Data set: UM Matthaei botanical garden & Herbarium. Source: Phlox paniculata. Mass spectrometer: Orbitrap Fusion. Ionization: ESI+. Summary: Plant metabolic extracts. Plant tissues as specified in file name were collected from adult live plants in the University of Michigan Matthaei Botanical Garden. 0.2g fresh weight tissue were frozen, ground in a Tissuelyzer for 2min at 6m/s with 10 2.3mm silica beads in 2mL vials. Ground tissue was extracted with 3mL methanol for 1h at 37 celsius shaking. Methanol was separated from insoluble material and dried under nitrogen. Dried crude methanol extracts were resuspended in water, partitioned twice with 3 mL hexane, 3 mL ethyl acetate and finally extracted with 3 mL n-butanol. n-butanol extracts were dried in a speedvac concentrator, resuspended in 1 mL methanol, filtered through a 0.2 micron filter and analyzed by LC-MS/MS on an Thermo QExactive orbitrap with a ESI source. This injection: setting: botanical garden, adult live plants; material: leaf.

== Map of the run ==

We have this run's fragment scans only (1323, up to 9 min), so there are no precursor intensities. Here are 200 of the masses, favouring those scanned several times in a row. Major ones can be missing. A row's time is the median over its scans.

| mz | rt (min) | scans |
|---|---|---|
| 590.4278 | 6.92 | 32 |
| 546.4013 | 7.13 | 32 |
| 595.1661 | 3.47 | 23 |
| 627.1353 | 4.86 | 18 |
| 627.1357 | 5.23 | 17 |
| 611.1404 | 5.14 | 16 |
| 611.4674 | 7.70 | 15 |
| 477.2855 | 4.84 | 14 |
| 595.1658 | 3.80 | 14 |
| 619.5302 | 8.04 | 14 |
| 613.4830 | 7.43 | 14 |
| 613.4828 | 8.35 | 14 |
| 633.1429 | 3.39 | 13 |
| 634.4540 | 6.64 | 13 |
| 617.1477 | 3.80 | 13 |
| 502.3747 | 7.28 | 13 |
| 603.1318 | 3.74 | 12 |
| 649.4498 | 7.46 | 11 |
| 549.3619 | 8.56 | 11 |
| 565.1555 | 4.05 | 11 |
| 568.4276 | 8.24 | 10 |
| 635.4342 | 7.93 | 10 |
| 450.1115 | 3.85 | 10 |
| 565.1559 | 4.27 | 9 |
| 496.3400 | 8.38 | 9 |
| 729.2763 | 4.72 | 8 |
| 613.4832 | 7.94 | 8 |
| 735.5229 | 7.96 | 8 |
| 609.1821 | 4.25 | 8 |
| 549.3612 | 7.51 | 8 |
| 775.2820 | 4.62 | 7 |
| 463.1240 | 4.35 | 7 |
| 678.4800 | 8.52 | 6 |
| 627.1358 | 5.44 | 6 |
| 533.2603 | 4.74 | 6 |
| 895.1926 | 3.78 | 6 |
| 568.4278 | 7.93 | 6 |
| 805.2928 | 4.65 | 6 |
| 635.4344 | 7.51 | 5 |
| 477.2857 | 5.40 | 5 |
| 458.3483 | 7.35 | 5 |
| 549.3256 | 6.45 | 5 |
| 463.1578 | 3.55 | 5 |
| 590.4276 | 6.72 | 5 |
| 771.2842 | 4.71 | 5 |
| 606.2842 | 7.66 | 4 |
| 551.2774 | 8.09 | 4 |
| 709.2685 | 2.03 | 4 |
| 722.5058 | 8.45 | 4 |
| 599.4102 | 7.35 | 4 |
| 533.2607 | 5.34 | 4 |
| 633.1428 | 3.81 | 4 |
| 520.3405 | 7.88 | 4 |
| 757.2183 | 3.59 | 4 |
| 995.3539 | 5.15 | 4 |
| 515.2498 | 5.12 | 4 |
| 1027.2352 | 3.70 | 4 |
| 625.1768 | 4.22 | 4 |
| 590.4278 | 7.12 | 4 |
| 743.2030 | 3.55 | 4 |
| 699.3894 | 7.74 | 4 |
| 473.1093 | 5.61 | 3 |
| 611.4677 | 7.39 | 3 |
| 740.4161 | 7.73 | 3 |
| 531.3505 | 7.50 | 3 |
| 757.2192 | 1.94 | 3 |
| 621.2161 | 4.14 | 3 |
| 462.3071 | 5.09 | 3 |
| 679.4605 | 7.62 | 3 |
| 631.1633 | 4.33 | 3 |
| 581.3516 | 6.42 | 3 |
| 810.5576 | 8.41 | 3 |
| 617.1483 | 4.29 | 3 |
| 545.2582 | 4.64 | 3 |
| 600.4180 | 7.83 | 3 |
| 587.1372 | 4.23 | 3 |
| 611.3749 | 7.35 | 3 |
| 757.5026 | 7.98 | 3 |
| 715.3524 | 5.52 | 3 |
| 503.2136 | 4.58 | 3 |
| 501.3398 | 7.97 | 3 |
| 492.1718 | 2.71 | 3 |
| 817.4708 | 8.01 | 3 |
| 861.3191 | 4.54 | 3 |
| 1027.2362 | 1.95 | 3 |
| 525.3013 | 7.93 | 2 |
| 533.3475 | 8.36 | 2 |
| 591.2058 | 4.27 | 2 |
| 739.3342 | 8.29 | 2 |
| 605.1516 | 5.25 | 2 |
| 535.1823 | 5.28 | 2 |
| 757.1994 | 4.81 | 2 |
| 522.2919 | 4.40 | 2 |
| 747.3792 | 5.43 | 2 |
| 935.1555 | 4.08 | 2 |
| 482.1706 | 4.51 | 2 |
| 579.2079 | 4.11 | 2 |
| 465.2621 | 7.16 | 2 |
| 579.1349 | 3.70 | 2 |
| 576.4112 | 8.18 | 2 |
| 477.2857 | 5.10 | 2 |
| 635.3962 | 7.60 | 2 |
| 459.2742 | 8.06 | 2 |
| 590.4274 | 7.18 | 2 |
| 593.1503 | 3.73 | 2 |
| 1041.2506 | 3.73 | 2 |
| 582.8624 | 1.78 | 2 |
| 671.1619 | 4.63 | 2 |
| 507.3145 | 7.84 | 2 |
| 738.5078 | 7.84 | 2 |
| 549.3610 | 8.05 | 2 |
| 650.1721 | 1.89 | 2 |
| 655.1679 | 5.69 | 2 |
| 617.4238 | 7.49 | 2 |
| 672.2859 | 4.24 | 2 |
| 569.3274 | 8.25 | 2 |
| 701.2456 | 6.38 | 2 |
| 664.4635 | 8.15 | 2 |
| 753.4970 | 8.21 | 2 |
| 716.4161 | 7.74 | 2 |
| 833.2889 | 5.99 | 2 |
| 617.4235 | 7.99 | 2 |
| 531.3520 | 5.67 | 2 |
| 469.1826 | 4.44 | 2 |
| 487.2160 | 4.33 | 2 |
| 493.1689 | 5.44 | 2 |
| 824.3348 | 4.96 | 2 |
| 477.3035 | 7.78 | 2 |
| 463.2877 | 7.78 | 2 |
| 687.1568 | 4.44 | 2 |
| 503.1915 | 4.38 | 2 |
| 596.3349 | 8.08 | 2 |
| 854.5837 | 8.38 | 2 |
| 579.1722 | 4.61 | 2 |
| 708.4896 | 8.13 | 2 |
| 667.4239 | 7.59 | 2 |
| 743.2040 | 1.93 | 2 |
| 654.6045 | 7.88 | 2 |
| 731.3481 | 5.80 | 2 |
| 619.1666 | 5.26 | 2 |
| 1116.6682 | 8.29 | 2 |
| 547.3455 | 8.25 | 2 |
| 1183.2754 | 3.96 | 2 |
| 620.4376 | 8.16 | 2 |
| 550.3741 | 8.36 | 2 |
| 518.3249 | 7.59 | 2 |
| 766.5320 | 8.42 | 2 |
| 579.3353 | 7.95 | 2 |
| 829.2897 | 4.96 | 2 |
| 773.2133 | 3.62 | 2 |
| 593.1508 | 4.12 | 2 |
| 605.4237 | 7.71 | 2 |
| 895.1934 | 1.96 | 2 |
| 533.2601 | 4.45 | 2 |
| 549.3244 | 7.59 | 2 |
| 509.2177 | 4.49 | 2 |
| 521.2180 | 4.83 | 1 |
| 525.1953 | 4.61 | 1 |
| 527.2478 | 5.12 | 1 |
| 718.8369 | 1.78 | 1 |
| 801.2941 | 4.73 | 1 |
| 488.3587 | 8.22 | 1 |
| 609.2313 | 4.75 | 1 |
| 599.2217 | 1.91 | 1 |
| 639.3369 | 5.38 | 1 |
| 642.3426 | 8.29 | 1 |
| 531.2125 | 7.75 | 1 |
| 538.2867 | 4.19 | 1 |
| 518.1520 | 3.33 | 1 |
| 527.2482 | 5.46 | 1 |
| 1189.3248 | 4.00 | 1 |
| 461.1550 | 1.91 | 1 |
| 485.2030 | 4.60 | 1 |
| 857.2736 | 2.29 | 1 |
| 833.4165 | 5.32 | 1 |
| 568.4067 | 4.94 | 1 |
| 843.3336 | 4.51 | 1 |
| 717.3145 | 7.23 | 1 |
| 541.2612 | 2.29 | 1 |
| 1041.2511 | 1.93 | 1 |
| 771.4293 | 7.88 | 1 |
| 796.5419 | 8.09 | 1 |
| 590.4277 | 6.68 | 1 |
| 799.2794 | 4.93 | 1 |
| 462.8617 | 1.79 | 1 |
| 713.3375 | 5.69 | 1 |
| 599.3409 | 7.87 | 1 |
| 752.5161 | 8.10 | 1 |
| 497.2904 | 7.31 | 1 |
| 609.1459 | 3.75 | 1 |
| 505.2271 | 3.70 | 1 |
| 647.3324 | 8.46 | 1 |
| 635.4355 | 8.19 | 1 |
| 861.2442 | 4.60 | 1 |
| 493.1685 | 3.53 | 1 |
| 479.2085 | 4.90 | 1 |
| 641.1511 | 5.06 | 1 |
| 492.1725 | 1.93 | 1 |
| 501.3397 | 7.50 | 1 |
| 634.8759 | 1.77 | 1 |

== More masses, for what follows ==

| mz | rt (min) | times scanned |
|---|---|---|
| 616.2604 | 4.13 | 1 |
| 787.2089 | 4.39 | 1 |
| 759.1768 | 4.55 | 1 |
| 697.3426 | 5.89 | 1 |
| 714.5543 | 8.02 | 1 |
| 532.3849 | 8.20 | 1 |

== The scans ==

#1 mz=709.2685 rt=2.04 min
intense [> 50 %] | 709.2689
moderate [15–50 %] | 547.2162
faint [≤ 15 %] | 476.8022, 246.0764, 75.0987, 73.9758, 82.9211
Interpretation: Likely Secoisolariciresinol diglucoside, COc1cc(CC(COC2OC(CO)C(O)C(O)C2O)C(COC2OC(CO)C(O)C(O)C2O)Cc2ccc(O)c(OC)c2)ccc1O or a close isomer (C32H46O16, [M+Na]+).

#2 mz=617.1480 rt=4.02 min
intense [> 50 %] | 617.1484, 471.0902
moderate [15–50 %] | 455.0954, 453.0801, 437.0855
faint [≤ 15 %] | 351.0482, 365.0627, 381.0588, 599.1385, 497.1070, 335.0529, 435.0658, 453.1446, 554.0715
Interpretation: [M+Na]+ of C27H30O15: Saponarin, O=c1cc(-c2ccc(O)cc2)oc2cc(OC3OC(CO)C(O)C(O)C3O)c(C3OC(CO)C(O)C(O)C3O)c(O)c12, or an isomer much like it. Confidence 0.95. Likely class: Flavonoids.
Chance of each structure for C27H30O15 [M+Na]+:
  Saponarin, O=c1cc(-c2ccc(O)cc2)oc2cc(OC3OC(CO)C(O)C(O)C3O)c(C3OC(CO)C(O)C(O)C3O)c(O)c12: 38%
  something else: 62%
Assigned peaks:
  617.1484 C27H30NaO15+ (precursor)
  599.1385 C27H28NaO14+ (H2O lost)
  471.0902 C21H20NaO11+
  455.0954 C21H20NaO10+
  453.0801 C21H18NaO10+
  437.0855 C21H18NaO9+
  381.0588 C18H14NaO8+
  365.0627 C18H14NaO7+
  351.0482 C17H12NaO7+
  335.0529 C17H12NaO6+

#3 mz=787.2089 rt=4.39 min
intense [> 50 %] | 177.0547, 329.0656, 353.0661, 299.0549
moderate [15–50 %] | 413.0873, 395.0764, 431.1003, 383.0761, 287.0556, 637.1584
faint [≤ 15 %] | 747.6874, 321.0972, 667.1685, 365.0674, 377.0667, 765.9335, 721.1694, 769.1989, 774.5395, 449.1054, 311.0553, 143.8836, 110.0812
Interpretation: [M+H]+ of C37H38O19: COc1cc(C=CC(=O)OCC2OC(OC3C(c4c(O)cc5oc(-c6ccc(O)c(O)c6)cc(=O)c5c4O)OC(CO)C(O)C3O)C(O)C(O)C2O)ccc1O, or an isomer much like it. Confidence 0.95. Likely class: Flavonoids.
Chance of each structure for C37H38O19 [M+H]+:
  COc1cc(C=CC(=O)OCC2OC(OC3C(c4c(O)cc5oc(-c6ccc(O)c(O)c6)cc(=O)c5c4O)OC(CO)C(O)C3O)C(O)C(O)C2O)ccc1O: 18%
  7-O-(6-feruoylglucosyl)isoorientin, COc1cc(C=CC(=O)OCC2OC(Oc3cc4oc(-c5ccc(O)c(O)c5)cc(=O)c4c(O)c3C3OC(CO)C(O)C(O)C3O)C(O)C(O)C2O)ccc1O: 8%
  something else: 74%
Assigned peaks:
  769.1989 C37H37O18+ (H2O lost)
  667.1685 C33H31O15+
  413.0873 C21H17O9+
  395.0764 C21H15O8+
  383.0761 C20H15O8+
  377.0667 C21H13O7+
  365.0674 C20H13O7+
  353.0661 C19H13O7+
  329.0656 C17H13O7+
  321.0972 C16H17O7+
  311.0553 C17H11O6+
  299.0549 C16H11O6+
  287.0556 C15H11O6+
  177.0547 C10H9O3+

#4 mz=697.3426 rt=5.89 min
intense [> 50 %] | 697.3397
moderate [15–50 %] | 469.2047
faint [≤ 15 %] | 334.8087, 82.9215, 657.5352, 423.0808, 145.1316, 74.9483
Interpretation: Tentatively the lipid MGDG 24:4;O4 (C33H54O14, [M+Na]+). Another ion of the same compound would help confirm this. Confidence 0.56.
Assigned peaks:
  697.3397 C33H54NaO14+ (precursor)
  469.2047 C21H34NaO10+

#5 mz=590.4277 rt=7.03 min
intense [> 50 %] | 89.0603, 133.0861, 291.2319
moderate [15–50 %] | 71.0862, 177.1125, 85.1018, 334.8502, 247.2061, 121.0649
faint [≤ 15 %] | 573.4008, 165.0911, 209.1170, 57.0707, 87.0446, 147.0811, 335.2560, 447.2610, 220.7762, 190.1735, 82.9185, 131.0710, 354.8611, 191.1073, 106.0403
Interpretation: Tentatively CCCCCCCCCc1ccc(OCCOCCOCCOCCOCCOCCOCCOCCO)cc1 or a related isomer (C31H56O9, [M+NH4]+). Confidence 0.53. Likely class: Phenol ethers.
Chance of each structure for C31H56O9 [M+NH4]+:
  CCCCCCCCCc1ccc(OCCOCCOCCOCCOCCOCCOCCOCCO)cc1: 42%
  CCCCCCC(C)(C)c1ccc(OCCOCCOCCOCCOCCOCCOCCOCCO)cc1: 7%
  CCC(C)CCC(CC)c1ccc(OCCOCCOCCOCCOCCOCCOCCOCCO)cc1: 3%
  something else: 48%
Assigned peaks:
  573.4008 C31H57O9+ (NH3 lost)
  447.2610 C22H39O9+
  291.2319 C19H31O2+
  247.2061 C17H27O+
  209.1170 C12H17O3+
  191.1073 C12H15O2+
  165.0911 C10H13O2+
  147.0811 C10H11O+
  131.0710 C6H11O3+
  121.0649 C8H9O+
  87.0446 C4H7O2+
  85.1018 C6H13+
  71.0862 C5H11+
  57.0707 C4H9+

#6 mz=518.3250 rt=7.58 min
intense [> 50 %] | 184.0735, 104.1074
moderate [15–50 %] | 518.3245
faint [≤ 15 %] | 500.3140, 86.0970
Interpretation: Level 3: LPC 18:3 | C26H48NO7P | [M+H]+.
Assigned peaks:
  518.3245 C26H49NO7P+ (precursor)
  500.3140 C26H47NO6P+ (H2O lost)
  184.0735 C5H15NO4P+
  104.1074 C5H14NO+
  86.0970 C5H12N+

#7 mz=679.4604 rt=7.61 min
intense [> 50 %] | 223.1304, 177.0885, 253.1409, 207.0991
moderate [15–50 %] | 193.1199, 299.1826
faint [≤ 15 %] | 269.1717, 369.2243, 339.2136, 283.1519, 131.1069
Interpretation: [M+Na]+ of C33H68O12, probably PPG (11), CC(O)COC(C)COC(C)COC(C)COC(C)COC(C)COC(C)COC(C)COC(C)COC(C)COC(C)CO. Confidence 0.80. Likely class: Organooxygen compounds. Another ion of the same compound would help confirm this.
Assigned peaks:
  299.1826 C14H28NaO5+
  269.1717 C13H26NaO4+
  131.1069 C7H15O2+

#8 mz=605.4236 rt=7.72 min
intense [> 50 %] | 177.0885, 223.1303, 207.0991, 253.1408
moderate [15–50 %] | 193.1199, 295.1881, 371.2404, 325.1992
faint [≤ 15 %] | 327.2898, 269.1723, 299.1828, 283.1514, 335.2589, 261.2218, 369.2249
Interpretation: Likely Polidocanol, CCCCCCCCCCCCOCCOCCOCCOCCOCCOCCOCCOCCOCCO or a close isomer (C30H62O10, [M+Na]+). Another ion of the same compound would help confirm this. Confidence 0.71.
Assigned peaks:
  371.2404 C18H36NaO6+
  327.2898 C20H39O3+
  299.1828 C14H28NaO5+
  269.1723 C13H26NaO4+
  261.2218 C18H29O+

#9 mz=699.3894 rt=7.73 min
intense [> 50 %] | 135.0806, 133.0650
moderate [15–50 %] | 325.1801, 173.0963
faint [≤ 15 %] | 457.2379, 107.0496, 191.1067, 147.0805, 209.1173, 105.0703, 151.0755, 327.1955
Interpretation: Tentatively CCCCOCC(O)COc1ccc(C(C)(C)c2ccc(OCC(O)COc3ccc(C(C)(C)c4ccc(OCC5CO5)cc4)cc3)cc2)cc1 or a related isomer (C43H54O8, [M+H]+). Confidence 0.52. Likely class: Benzene and substituted derivatives.
Chance of each structure for C43H54O8 [M+H]+:
  CCCCOCC(O)COc1ccc(C(C)(C)c2ccc(OCC(O)COc3ccc(C(C)(C)c4ccc(OCC5CO5)cc4)cc3)cc2)cc1: 40%
  CC(C)COCC(O)COc1ccc(C(C)(C)c2ccc(OCC(O)COc3ccc(C(C)(C)c4ccc(OCC5CO5)cc4)cc3)cc2)cc1: 12%
  something else: 48%
Assigned peaks:
  457.2379 C30H33O4+
  327.1955 C21H27O3+
  325.1801 C21H25O3+
  209.1173 C12H17O3+
  191.1067 C12H15O2+
  173.0963 C12H13O+
  151.0755 C9H11O2+
  147.0805 C10H11O+
  135.0806 C9H11O+
  133.0650 C9H9O+
  107.0496 C7H7O+
  105.0703 C8H9+

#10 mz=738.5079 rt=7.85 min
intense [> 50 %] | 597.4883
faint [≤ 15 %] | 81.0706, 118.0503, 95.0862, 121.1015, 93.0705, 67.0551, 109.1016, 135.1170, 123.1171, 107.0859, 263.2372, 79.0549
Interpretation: Lipid: PE 36:5 (C41H72NO8P, [M+H]+).
Assigned peaks:
  597.4883 C39H65O4+
  263.2372 C18H31O+
  135.1170 C10H15+
  123.1171 C9H15+
  121.1015 C9H13+
  118.0503 C4H8NO3+
  109.1016 C8H13+
  107.0859 C8H11+
  95.0862 C7H11+
  93.0705 C7H9+
  81.0706 C6H9+
  79.0549 C6H7+
  67.0551 C5H7+

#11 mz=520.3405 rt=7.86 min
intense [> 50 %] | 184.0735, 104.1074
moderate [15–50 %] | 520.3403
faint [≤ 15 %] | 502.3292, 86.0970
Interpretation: Lipid: LPC 18:2 (C26H50NO7P, [M+H]+). Double-bond position and branching are not determined.
Assigned peaks:
  520.3403 C26H51NO7P+ (precursor)
  502.3292 C26H49NO6P+ (H2O lost)
  184.0735 C5H15NO4P+
  104.1074 C5H14NO+
  86.0970 C5H12N+

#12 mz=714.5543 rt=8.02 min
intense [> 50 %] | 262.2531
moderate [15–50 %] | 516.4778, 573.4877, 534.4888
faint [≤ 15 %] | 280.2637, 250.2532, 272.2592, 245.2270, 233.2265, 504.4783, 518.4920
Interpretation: Tentatively the lipid HexCer 34:2;O3 (C40H75NO9, [M+H]+). Confidence 0.63.
Assigned peaks:
  573.4877 C37H65O4+
  534.4888 C34H64NO3+
  518.4920 C34H64NO2+
  516.4778 C34H62NO2+
  504.4783 C33H62NO2+
  280.2637 C18H34NO+
  272.2592 C16H34NO2+
  262.2531 C18H32N+
  250.2532 C17H32N+
  245.2270 C18H29+
  233.2265 C17H29+

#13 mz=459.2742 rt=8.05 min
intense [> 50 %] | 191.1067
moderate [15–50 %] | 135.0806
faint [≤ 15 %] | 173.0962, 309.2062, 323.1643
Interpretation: [M+H]+ of C27H38O6, probably CCCCOCCOCC(O)COc1ccc(C(C)(C)c2ccc(OCC3CO3)cc2)cc1. Confidence 0.71. Likely class: Benzene and substituted derivatives.
Chance of each structure for C27H38O6 [M+H]+:
  CCCCOCCOCC(O)COc1ccc(C(C)(C)c2ccc(OCC3CO3)cc2)cc1: 71%
  something else: 29%
Assigned peaks:
  309.2062 C18H29O4+
  191.1067 C12H15O2+
  173.0962 C12H13O+
  135.0806 C9H11O+

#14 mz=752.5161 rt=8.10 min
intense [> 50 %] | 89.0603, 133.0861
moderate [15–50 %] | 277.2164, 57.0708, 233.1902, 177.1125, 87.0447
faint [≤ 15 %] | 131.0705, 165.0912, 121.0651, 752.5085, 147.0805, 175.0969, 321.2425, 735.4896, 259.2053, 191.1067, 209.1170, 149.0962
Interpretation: [M+NH4]+ of C38H70O13, probably CC(C)(C)CC(C)(C)c1ccc(OCCOCCOCCOCCOCCOCCOCCOCCOCCOCCOCCOCCO)cc1. Confidence 0.74. Likely class: Benzene and substituted derivatives.
Chance of each structure for C38H70O13 [M+NH4]+:
  CC(C)(C)CC(C)(C)c1ccc(OCCOCCOCCOCCOCCOCCOCCOCCOCCOCCOCCOCCO)cc1: 74%
  CCCCCCCCc1ccc(OCCOCCOCCOCCOCCOCCOCCOCCOCCOCCOCCOCCO)cc1: 4%
  something else: 22%
Assigned peaks:
  752.5085 C38H74NO13+ (precursor)
  735.4896 C38H71O13+ (NH3 lost)
  321.2425 C20H33O3+
  277.2164 C18H29O2+
  259.2053 C18H27O+
  233.1902 C16H25O+
  209.1170 C12H17O3+
  191.1067 C12H15O2+
  177.1125 C8H17O4+
  175.0969 C8H15O4+
  165.0912 C10H13O2+
  149.0962 C10H13O+
  147.0805 C10H11O+
  133.0861 C6H13O3+
  131.0705 C6H11O3+
  121.0651 C8H9O+
  89.0603 C4H9O2+
  87.0447 C4H7O2+
  57.0708 C4H9+

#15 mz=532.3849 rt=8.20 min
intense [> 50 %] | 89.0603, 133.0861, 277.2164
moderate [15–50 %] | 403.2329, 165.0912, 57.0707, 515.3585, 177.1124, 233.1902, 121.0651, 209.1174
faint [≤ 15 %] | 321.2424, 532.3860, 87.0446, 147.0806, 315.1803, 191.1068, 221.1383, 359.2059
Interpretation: [M+NH4]+ of C28H50O8, probably CC(C)(C)CC(C)(C)c1ccc(OCCOCCOCCOCCOCCOCCOCCO)cc1. Confidence 0.79. Likely class: Benzene and substituted derivatives.
Chance of each structure for C28H50O8 [M+NH4]+:
  CC(C)(C)CC(C)(C)c1ccc(OCCOCCOCCOCCOCCOCCOCCO)cc1: 79%
  something else: 21%
Assigned peaks:
  532.3860 C28H54NO8+ (precursor)
  515.3585 C28H51O8+ (NH3 lost)
  403.2329 C20H35O8+
  359.2059 C18H31O7+
  315.1803 C16H27O6+
  277.2164 C18H29O2+
  233.1902 C16H25O+
  209.1174 C12H17O3+
  191.1068 C12H15O2+
  165.0912 C10H13O2+
  147.0806 C10H11O+
  121.0651 C8H9O+
  87.0446 C4H7O2+
  57.0707 C4H9+

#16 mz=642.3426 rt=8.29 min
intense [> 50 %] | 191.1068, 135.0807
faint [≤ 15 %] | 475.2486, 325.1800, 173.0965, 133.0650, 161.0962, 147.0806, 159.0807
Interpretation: [M+NH4]+ of C39H44O7, probably CC(C)(c1ccc(OCC(O)COc2ccc(C(C)(C)c3ccc(OCC4CO4)cc3)cc2)cc1)c1ccc(OCC2CO2)cc1. Confidence 0.70.
Chance of each structure for C39H44O7 [M+NH4]+:
  CC(C)(c1ccc(OCC(O)COc2ccc(C(C)(C)c3ccc(OCC4CO4)cc3)cc2)cc1)c1ccc(OCC2CO2)cc1: 70%
  something else: 30%
Assigned peaks:
  475.2486 C30H35O5+
  325.1800 C21H25O3+
  191.1068 C12H15O2+
  173.0965 C12H13O+
  161.0962 C11H13O+
  159.0807 C11H11O+
  147.0806 C10H11O+
  135.0807 C9H11O+
  133.0650 C9H9O+

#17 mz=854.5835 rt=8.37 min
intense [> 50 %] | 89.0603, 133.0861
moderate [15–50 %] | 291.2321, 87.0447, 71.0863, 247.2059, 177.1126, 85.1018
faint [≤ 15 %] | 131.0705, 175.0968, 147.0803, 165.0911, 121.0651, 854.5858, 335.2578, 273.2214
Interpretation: Tentatively CCCCCCCCCc1ccc(OCCOCCOCCOCCOCCOCCOCCOCCOCCOCCOCCOCCOCCOCCO)cc1 or a related isomer (C43H80O15, [M+NH4]+). Confidence 0.52.
Chance of each structure for C43H80O15 [M+NH4]+:
  CCCCCCCCCc1ccc(OCCOCCOCCOCCOCCOCCOCCOCCOCCOCCOCCOCCOCCOCCO)cc1: 33%
  CCC(C)CCC(CC)c1ccc(OCCOCCOCCOCCOCCOCCOCCOCCOCCOCCOCCOCCOCCOCCO)cc1: 6%
  CCCCCCC(C)(C)c1ccc(OCCOCCOCCOCCOCCOCCOCCOCCOCCOCCOCCOCCOCCOCCO)cc1: 4%
  something else: 57%
Assigned peaks:
  854.5858 C43H84NO15+ (precursor)
  335.2578 C21H35O3+
  291.2321 C19H31O2+
  273.2214 C19H29O+
  247.2059 C17H27O+
  177.1126 C8H17O4+
  175.0968 C8H15O4+
  165.0911 C10H13O2+
  147.0803 C10H11O+
  133.0861 C6H13O3+
  131.0705 C6H11O3+
  121.0651 C8H9O+
  89.0603 C4H9O2+
  87.0447 C4H7O2+
  85.1018 C6H13+
  71.0863 C5H11+

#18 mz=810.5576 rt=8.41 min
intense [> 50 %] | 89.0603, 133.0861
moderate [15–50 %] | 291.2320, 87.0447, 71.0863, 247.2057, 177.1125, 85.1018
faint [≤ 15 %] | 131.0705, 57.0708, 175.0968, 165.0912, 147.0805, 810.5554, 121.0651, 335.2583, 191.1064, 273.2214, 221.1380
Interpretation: Tentatively CCCCCCCCCc1ccc(OCCOCCOCCOCCOCCOCCOCCOCCOCCOCCOCCOCCOCCO)cc1 or a related isomer (C41H76O14, [M+NH4]+). Confidence 0.52.
Chance of each structure for C41H76O14 [M+NH4]+:
  CCCCCCCCCc1ccc(OCCOCCOCCOCCOCCOCCOCCOCCOCCOCCOCCOCCOCCO)cc1: 23%
  CCCCCCC(C)(C)c1ccc(OCCOCCOCCOCCOCCOCCOCCOCCOCCOCCOCCOCCOCCO)cc1: 5%
  CCC(C)CCC(CC)c1ccc(OCCOCCOCCOCCOCCOCCOCCOCCOCCOCCOCCOCCOCCO)cc1: 5%
  CCCCCC(C)(CC)c1ccc(OCCOCCOCCOCCOCCOCCOCCOCCOCCOCCOCCOCCOCCO)cc1: 3%
  something else: 64%
Assigned peaks:
  810.5554 C41H80NO14+ (precursor)
  335.2583 C21H35O3+
  291.2320 C19H31O2+
  273.2214 C19H29O+
  247.2057 C17H27O+
  221.1380 C10H21O5+
  191.1064 C12H15O2+
  177.1125 C8H17O4+
  175.0968 C8H15O4+
  165.0912 C10H13O2+
  147.0805 C10H11O+
  133.0861 C6H13O3+
  131.0705 C6H11O3+
  121.0651 C8H9O+
  89.0603 C4H9O2+
  87.0447 C4H7O2+
  85.1018 C6H13+
  71.0863 C5H11+
  57.0708 C4H9+

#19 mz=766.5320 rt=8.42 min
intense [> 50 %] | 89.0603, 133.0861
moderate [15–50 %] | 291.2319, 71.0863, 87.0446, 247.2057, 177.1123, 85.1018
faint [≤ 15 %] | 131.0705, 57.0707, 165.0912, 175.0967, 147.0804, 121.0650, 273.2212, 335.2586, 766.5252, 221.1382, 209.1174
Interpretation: Tentatively CCCCCCCCCc1ccc(OCCOCCOCCOCCOCCOCCOCCOCCOCCOCCOCCOCCO)cc1 or a related isomer (C39H72O13, [M+NH4]+). Confidence 0.52.
Chance of each structure for C39H72O13 [M+NH4]+:
  CCCCCCCCCc1ccc(OCCOCCOCCOCCOCCOCCOCCOCCOCCOCCOCCOCCO)cc1: 33%
  CCCCCCC(C)(C)c1ccc(OCCOCCOCCOCCOCCOCCOCCOCCOCCOCCOCCOCCO)cc1: 4%
  something else: 63%
Assigned peaks:
  766.5252 C39H76NO13+ (precursor)
  335.2586 C21H35O3+
  291.2319 C19H31O2+
  273.2212 C19H29O+
  247.2057 C17H27O+
  221.1382 C10H21O5+
  209.1174 C12H17O3+
  177.1123 C8H17O4+
  175.0967 C8H15O4+
  165.0912 C10H13O2+
  147.0804 C10H11O+
  133.0861 C6H13O3+
  131.0705 C6H11O3+
  121.0650 C8H9O+
  89.0603 C4H9O2+
  87.0446 C4H7O2+
  85.1018 C6H13+
  71.0863 C5H11+
  57.0707 C4H9+

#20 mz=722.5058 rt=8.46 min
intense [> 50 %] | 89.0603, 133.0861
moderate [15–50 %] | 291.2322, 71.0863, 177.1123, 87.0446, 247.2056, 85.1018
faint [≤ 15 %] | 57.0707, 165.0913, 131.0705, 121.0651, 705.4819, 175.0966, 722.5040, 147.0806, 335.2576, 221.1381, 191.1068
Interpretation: Tentatively CCCCCCCCCc1ccc(OCCOCCOCCOCCOCCOCCOCCOCCOCCOCCOCCO)cc1 or a related isomer (C37H68O12, [M+NH4]+). Confidence 0.53. Likely class: Phenol ethers.
Chance of each structure for C37H68O12 [M+NH4]+:
  CCCCCCCCCc1ccc(OCCOCCOCCOCCOCCOCCOCCOCCOCCOCCOCCO)cc1: 37%
  CCCCCCC(C)(C)c1ccc(OCCOCCOCCOCCOCCOCCOCCOCCOCCOCCOCCO)cc1: 11%
  CCC(C)CCC(CC)c1ccc(OCCOCCOCCOCCOCCOCCOCCOCCOCCOCCOCCO)cc1: 6%
  something else: 46%
Assigned peaks:
  722.5040 C37H72NO12+ (precursor)
  705.4819 C37H69O12+ (NH3 lost)
  335.2576 C21H35O3+
  291.2322 C19H31O2+
  247.2056 C17H27O+
  221.1381 C10H21O5+
  191.1068 C12H15O2+
  177.1123 C8H17O4+
  175.0966 C8H15O4+
  165.0913 C10H13O2+
  147.0806 C10H11O+
  133.0861 C6H13O3+
  131.0705 C6H11O3+
  121.0651 C8H9O+
  89.0603 C4H9O2+
  87.0446 C4H7O2+
  85.1018 C6H13+
  71.0863 C5H11+
  57.0707 C4H9+

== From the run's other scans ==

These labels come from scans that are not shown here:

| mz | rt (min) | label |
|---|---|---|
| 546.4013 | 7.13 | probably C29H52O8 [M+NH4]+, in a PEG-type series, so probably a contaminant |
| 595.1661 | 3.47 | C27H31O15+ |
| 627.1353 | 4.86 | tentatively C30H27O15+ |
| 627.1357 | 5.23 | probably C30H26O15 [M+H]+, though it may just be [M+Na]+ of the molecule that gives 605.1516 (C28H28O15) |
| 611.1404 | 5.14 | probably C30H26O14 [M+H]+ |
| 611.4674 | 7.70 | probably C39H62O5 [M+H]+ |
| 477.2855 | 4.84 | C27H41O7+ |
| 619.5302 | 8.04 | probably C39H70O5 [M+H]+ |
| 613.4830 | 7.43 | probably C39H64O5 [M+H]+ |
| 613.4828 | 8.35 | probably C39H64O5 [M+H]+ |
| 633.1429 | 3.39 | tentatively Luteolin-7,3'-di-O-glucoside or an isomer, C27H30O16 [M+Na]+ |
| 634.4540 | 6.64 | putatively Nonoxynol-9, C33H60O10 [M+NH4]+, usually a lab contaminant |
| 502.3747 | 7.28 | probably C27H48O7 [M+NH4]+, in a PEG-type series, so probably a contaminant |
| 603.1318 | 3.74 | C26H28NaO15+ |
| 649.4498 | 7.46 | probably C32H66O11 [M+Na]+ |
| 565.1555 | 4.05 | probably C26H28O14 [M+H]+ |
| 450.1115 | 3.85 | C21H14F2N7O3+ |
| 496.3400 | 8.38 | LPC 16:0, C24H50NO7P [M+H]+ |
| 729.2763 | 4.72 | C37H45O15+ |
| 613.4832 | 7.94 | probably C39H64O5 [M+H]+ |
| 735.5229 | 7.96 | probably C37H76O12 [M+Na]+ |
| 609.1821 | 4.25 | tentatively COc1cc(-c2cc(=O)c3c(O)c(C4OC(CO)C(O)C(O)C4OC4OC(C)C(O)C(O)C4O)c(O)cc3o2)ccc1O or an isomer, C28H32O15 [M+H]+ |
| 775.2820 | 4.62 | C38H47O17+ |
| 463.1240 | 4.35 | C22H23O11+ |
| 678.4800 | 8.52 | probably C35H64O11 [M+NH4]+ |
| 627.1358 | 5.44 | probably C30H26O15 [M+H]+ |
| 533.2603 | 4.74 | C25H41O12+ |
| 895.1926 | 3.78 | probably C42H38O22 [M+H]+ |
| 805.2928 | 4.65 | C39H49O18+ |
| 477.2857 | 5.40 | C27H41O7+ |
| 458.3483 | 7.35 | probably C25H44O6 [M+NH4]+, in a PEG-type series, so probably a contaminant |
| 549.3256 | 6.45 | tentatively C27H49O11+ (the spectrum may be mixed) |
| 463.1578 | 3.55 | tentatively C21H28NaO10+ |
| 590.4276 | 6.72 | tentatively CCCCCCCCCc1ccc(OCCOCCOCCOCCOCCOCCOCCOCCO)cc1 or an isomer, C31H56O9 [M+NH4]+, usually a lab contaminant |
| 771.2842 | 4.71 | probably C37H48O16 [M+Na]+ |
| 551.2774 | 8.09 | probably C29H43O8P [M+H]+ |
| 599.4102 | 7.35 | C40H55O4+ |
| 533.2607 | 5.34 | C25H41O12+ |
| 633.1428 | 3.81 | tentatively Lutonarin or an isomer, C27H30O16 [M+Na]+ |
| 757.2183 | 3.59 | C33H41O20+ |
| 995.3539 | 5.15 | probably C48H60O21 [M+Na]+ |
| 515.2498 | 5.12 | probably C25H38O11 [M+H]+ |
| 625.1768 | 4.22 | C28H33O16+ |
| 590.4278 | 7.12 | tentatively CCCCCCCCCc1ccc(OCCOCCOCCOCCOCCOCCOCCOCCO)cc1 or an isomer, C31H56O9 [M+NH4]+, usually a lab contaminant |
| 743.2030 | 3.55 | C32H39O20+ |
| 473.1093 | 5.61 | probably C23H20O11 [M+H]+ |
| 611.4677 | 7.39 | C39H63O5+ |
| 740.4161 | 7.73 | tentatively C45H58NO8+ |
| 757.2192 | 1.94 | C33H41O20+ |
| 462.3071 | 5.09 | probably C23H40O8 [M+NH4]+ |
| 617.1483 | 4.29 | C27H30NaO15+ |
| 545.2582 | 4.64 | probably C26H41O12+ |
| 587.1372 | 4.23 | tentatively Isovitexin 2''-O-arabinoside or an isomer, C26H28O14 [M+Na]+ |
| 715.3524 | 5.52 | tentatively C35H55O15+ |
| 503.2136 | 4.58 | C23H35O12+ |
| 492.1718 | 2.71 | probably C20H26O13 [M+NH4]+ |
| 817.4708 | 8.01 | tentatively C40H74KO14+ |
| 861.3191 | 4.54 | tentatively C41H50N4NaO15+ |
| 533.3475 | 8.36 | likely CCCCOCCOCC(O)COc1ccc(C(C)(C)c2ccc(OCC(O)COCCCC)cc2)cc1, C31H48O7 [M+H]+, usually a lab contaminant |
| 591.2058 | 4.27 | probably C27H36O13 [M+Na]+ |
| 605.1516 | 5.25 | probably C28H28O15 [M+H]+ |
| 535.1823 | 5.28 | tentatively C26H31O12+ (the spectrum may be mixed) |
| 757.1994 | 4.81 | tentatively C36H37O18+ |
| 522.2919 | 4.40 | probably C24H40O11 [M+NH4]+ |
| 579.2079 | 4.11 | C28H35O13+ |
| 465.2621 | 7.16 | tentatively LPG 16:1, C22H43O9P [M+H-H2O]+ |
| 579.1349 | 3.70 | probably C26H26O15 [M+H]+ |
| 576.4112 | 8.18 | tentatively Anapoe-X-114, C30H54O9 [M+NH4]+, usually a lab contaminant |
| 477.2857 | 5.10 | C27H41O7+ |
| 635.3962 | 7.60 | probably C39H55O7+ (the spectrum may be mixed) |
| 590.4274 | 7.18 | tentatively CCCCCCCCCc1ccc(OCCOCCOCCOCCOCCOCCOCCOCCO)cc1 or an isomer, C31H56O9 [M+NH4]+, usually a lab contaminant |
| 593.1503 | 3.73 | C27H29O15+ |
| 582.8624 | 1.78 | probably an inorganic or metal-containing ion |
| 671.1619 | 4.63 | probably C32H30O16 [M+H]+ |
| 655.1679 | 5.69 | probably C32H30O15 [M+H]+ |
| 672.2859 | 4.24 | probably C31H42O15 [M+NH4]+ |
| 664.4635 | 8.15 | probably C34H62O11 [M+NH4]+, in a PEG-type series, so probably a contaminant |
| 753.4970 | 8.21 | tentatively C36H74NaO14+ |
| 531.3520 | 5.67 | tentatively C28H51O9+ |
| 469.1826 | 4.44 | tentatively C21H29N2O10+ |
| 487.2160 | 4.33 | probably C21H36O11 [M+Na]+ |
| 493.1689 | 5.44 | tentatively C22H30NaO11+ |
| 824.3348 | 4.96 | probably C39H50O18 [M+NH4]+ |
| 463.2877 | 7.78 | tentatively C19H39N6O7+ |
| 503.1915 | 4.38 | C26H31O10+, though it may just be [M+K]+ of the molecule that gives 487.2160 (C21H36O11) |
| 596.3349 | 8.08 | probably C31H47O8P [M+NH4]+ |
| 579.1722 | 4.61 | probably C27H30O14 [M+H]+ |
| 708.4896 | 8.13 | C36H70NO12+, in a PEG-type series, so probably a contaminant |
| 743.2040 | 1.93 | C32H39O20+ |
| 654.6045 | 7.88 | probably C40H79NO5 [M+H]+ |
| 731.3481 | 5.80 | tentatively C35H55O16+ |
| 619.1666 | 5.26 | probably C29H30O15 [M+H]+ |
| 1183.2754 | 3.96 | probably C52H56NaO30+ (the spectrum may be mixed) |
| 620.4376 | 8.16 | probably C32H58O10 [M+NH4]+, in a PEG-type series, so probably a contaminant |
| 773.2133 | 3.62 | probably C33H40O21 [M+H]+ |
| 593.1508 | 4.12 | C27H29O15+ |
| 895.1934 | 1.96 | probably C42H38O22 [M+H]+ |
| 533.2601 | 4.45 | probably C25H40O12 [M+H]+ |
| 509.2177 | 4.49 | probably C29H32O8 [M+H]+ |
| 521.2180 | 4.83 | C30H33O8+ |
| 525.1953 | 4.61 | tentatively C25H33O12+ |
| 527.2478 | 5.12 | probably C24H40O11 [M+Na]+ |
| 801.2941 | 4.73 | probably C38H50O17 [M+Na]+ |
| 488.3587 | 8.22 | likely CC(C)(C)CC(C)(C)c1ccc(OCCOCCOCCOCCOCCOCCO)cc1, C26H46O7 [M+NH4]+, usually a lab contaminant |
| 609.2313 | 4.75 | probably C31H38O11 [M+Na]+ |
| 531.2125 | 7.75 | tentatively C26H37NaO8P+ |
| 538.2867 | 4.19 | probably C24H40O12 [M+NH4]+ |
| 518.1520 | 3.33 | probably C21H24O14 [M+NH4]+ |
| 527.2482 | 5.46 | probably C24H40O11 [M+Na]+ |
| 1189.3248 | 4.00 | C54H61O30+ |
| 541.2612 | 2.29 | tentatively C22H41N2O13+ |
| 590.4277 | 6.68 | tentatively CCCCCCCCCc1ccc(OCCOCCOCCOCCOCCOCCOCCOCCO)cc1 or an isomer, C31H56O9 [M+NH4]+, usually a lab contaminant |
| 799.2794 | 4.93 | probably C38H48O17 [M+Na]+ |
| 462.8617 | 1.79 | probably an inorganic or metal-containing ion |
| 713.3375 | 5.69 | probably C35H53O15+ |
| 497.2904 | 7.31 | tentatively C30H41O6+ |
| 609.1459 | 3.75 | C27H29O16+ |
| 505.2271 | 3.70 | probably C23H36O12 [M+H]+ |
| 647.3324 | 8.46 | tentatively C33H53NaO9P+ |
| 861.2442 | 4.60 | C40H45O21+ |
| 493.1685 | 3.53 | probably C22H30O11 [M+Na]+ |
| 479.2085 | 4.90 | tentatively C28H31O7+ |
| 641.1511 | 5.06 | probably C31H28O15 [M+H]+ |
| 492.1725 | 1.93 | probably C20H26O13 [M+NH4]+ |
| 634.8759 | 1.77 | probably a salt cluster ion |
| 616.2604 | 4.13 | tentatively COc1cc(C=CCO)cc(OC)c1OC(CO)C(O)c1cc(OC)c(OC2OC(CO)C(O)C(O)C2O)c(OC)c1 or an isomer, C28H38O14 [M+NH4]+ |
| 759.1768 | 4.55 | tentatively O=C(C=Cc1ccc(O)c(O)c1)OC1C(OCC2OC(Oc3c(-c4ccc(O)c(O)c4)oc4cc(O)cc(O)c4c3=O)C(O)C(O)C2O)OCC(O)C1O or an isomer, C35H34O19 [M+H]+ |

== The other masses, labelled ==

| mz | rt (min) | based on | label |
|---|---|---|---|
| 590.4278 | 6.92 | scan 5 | tentatively CCCCCCCCCc1ccc(OCCOCCOCCOCCOCCOCCOCCOCCO)cc1 or an isomer, C31H56O9 [M+NH4]+, usually a lab contaminant |
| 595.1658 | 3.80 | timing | probably [M+H]+ of the molecule that gives 617.1477 (Saponarin or an isomer) |
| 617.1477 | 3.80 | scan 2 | Saponarin or an isomer, C27H30O15 [M+Na]+ |
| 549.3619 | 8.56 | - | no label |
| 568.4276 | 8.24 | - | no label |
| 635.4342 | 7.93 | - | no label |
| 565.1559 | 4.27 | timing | probably [M+H]+ of the molecule that gives 587.1372 (tentatively Isovitexin 2''-O-arabinoside or an isomer) |
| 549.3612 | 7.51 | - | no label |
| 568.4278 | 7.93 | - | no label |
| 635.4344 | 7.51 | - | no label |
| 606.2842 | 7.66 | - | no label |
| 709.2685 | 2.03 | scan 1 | likely Secoisolariciresinol diglucoside or an isomer, C32H46O16 [M+Na]+ |
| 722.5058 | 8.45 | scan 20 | tentatively CCCCCCCCCc1ccc(OCCOCCOCCOCCOCCOCCOCCOCCOCCOCCOCCO)cc1 or an isomer, C37H68O12 [M+NH4]+, usually a lab contaminant |
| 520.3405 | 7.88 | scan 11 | LPC 18:2, C26H50NO7P [M+H]+ |
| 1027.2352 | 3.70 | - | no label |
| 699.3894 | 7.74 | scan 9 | tentatively CCCCOCC(O)COc1ccc(C(C)(C)c2ccc(OCC(O)COc3ccc(C(C)(C)c4ccc(OCC5CO5)cc4)cc3)cc2)cc1 or an isomer, C43H54O8 [M+H]+ |
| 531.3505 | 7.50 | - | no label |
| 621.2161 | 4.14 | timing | probably [M+Na]+ of the molecule that gives 616.2604 (C28H38O14) |
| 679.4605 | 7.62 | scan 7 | likely PPG (11), C33H68O12 [M+Na]+, usually a lab contaminant |
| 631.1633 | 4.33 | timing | probably [M+Na]+ of the molecule that gives 609.1821 (C28H32O15) |
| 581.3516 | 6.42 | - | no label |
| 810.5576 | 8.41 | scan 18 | tentatively CCCCCCCCCc1ccc(OCCOCCOCCOCCOCCOCCOCCOCCOCCOCCOCCOCCOCCO)cc1 or an isomer, C41H76O14 [M+NH4]+, usually a lab contaminant |
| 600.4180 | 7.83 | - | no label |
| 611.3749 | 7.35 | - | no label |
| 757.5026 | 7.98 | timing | probably [M+2Na-H]+ of the molecule that gives 735.5229 (C37H76O12) |
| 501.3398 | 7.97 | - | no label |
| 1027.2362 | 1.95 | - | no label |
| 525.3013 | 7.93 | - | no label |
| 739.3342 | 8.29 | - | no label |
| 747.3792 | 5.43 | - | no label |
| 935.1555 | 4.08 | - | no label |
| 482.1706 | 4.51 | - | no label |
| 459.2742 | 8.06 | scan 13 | likely CCCCOCCOCC(O)COc1ccc(C(C)(C)c2ccc(OCC3CO3)cc2)cc1, C27H38O6 [M+H]+, usually a lab contaminant |
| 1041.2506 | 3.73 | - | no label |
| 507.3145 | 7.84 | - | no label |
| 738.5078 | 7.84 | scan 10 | PE 36:5, C41H72NO8P [M+H]+ |
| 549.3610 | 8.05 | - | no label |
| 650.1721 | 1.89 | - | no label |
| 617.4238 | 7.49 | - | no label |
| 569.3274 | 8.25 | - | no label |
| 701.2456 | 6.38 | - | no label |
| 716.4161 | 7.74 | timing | probably [M+NH4]+ of the molecule that gives 699.3894 (C43H54O8) |
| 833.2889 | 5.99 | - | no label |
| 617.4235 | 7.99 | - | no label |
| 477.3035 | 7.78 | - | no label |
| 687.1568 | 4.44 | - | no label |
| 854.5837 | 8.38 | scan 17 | tentatively CCCCCCCCCc1ccc(OCCOCCOCCOCCOCCOCCOCCOCCOCCOCCOCCOCCOCCOCCO)cc1 or an isomer, C43H80O15 [M+NH4]+, usually a lab contaminant |
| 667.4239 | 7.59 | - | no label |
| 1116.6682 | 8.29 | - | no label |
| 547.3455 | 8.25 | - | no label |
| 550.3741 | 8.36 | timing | probably [M+NH4]+ of the molecule that gives 533.3475 (C31H48O7), usually a lab contaminant |
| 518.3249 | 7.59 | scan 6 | LPC 18:3, C26H48NO7P [M+H]+ |
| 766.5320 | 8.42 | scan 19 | tentatively CCCCCCCCCc1ccc(OCCOCCOCCOCCOCCOCCOCCOCCOCCOCCOCCOCCO)cc1 or an isomer, C39H72O13 [M+NH4]+, usually a lab contaminant |
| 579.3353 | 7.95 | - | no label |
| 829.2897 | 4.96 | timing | probably [M+Na]+ of the molecule that gives 824.3348 (C39H50O18) |
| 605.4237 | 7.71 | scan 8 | likely Polidocanol or an isomer, C30H62O10 [M+Na]+, usually a lab contaminant |
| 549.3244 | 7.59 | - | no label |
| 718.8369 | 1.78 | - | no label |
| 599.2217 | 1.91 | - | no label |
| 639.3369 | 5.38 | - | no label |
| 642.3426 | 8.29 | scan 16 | likely CC(C)(c1ccc(OCC(O)COc2ccc(C(C)(C)c3ccc(OCC4CO4)cc3)cc2)cc1)c1ccc(OCC2CO2)cc1, C39H44O7 [M+NH4]+, usually a lab contaminant |
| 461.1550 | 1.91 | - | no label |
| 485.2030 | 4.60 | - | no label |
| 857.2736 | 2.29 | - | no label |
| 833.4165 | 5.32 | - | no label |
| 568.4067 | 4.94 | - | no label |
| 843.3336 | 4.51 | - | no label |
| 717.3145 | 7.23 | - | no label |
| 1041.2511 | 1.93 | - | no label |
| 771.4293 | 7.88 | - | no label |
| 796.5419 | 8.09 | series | likely an ethoxylated polymer, in a series 44.026 Da apart in neutral mass |
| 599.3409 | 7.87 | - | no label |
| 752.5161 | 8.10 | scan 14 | likely CC(C)(C)CC(C)(C)c1ccc(OCCOCCOCCOCCOCCOCCOCCOCCOCCOCCOCCOCCO)cc1, C38H70O13 [M+NH4]+, usually a lab contaminant |
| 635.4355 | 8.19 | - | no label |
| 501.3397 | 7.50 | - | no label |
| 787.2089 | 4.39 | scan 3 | COc1cc(C=CC(=O)OCC2OC(OC3C(c4c(O)cc5oc(-c6ccc(O)c(O)c6)cc(=O)c5c4O)OC(CO)C(O)C3O)C(O)C(O)C2O)ccc1O or an isomer, C37H38O19 [M+H]+ |
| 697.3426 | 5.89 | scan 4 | tentatively MGDG 24:4;O4, C33H54O14 [M+Na]+ |
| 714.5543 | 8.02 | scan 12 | tentatively HexCer 34:2;O3, C40H75NO9 [M+H]+ |
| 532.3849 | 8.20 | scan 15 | likely CC(C)(C)CC(C)(C)c1ccc(OCCOCCOCCOCCOCCOCCOCCO)cc1, C28H50O8 [M+NH4]+, usually a lab contaminant |

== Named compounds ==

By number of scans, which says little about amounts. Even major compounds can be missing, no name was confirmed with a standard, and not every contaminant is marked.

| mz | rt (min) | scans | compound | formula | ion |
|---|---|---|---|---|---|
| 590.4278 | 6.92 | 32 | tentatively CCCCCCCCCc1ccc(OCCOCCOCCOCCOCCOCCOCCOCCO)cc1 or an isomer, usually a lab contaminant | C31H56O9 | [M+NH4]+ |
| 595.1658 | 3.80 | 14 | Saponarin or an isomer | C27H30O15 | probably [M+H]+ |
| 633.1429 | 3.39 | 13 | tentatively Luteolin-7,3'-di-O-glucoside or an isomer | C27H30O16 | [M+Na]+ |
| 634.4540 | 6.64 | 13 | putatively Nonoxynol-9, usually a lab contaminant | C33H60O10 | [M+NH4]+ |
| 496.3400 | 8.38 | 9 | LPC 16:0 | C24H50NO7P | [M+H]+ |
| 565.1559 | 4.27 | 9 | tentatively Isovitexin 2''-O-arabinoside or an isomer | C26H28O14 | probably [M+H]+ |
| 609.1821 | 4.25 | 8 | tentatively COc1cc(-c2cc(=O)c3c(O)c(C4OC(CO)C(O)C(O)C4OC4OC(C)C(O)C(O)C4O)c(O)cc3o2)ccc1O or an isomer | C28H32O15 | [M+H]+ |
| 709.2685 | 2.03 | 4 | likely Secoisolariciresinol diglucoside or an isomer | C32H46O16 | [M+Na]+ |
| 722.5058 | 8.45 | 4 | tentatively CCCCCCCCCc1ccc(OCCOCCOCCOCCOCCOCCOCCOCCOCCOCCOCCO)cc1 or an isomer, usually a lab contaminant | C37H68O12 | [M+NH4]+ |
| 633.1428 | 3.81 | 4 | tentatively Lutonarin or an isomer | C27H30O16 | [M+Na]+ |
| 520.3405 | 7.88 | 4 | LPC 18:2 | C26H50NO7P | [M+H]+ |
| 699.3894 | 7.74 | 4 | tentatively CCCCOCC(O)COc1ccc(C(C)(C)c2ccc(OCC(O)COc3ccc(C(C)(C)c4ccc(OCC5CO5)cc4)cc3)cc2)cc1 or an isomer | C43H54O8 | [M+H]+ |
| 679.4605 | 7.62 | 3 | likely PPG (11), usually a lab contaminant | C33H68O12 | [M+Na]+ |
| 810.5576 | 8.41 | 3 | tentatively CCCCCCCCCc1ccc(OCCOCCOCCOCCOCCOCCOCCOCCOCCOCCOCCOCCOCCO)cc1 or an isomer, usually a lab contaminant | C41H76O14 | [M+NH4]+ |
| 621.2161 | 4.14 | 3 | tentatively COc1cc(C=CCO)cc(OC)c1OC(CO)C(O)c1cc(OC)c(OC2OC(CO)C(O)C(O)C2O)c(OC)c1 or an isomer | C28H38O14 | probably [M+Na]+ |
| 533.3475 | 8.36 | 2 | likely CCCCOCCOCC(O)COc1ccc(C(C)(C)c2ccc(OCC(O)COCCCC)cc2)cc1, usually a lab contaminant | C31H48O7 | [M+H]+ |
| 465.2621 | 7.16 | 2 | tentatively LPG 16:1 | C22H43O9P | [M+H-H2O]+ |
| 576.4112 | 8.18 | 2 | tentatively Anapoe-X-114, usually a lab contaminant | C30H54O9 | [M+NH4]+ |
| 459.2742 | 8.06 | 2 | likely CCCCOCCOCC(O)COc1ccc(C(C)(C)c2ccc(OCC3CO3)cc2)cc1, usually a lab contaminant | C27H38O6 | [M+H]+ |
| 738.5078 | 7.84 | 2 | PE 36:5 | C41H72NO8P | [M+H]+ |
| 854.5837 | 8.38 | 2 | tentatively CCCCCCCCCc1ccc(OCCOCCOCCOCCOCCOCCOCCOCCOCCOCCOCCOCCOCCOCCO)cc1 or an isomer, usually a lab contaminant | C43H80O15 | [M+NH4]+ |
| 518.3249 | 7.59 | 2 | LPC 18:3 | C26H48NO7P | [M+H]+ |
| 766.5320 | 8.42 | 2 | tentatively CCCCCCCCCc1ccc(OCCOCCOCCOCCOCCOCCOCCOCCOCCOCCOCCOCCO)cc1 or an isomer, usually a lab contaminant | C39H72O13 | [M+NH4]+ |
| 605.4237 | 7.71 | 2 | likely Polidocanol or an isomer, usually a lab contaminant | C30H62O10 | [M+Na]+ |
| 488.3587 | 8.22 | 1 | likely CC(C)(C)CC(C)(C)c1ccc(OCCOCCOCCOCCOCCOCCO)cc1, usually a lab contaminant | C26H46O7 | [M+NH4]+ |
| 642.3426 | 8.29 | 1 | likely CC(C)(c1ccc(OCC(O)COc2ccc(C(C)(C)c3ccc(OCC4CO4)cc3)cc2)cc1)c1ccc(OCC2CO2)cc1, usually a lab contaminant | C39H44O7 | [M+NH4]+ |
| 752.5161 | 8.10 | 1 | likely CC(C)(C)CC(C)(C)c1ccc(OCCOCCOCCOCCOCCOCCOCCOCCOCCOCCOCCOCCO)cc1, usually a lab contaminant | C38H70O13 | [M+NH4]+ |
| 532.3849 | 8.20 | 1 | likely CC(C)(C)CC(C)(C)c1ccc(OCCOCCOCCOCCOCCOCCOCCO)cc1, usually a lab contaminant | C28H50O8 | [M+NH4]+ |
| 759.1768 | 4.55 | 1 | tentatively O=C(C=Cc1ccc(O)c(O)c1)OC1C(OCC2OC(Oc3c(-c4ccc(O)c(O)c4)oc4cc(O)cc(O)c4c3=O)C(O)C(O)C2O)OCC(O)C1O or an isomer | C35H34O19 | [M+H]+ |
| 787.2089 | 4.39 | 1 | COc1cc(C=CC(=O)OCC2OC(OC3C(c4c(O)cc5oc(-c6ccc(O)c(O)c6)cc(=O)c5c4O)OC(CO)C(O)C3O)C(O)C(O)C2O)ccc1O or an isomer | C37H38O19 | [M+H]+ |
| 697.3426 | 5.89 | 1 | tentatively MGDG 24:4;O4 | C33H54O14 | [M+Na]+ |
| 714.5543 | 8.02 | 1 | tentatively HexCer 34:2;O3 | C40H75NO9 | [M+H]+ |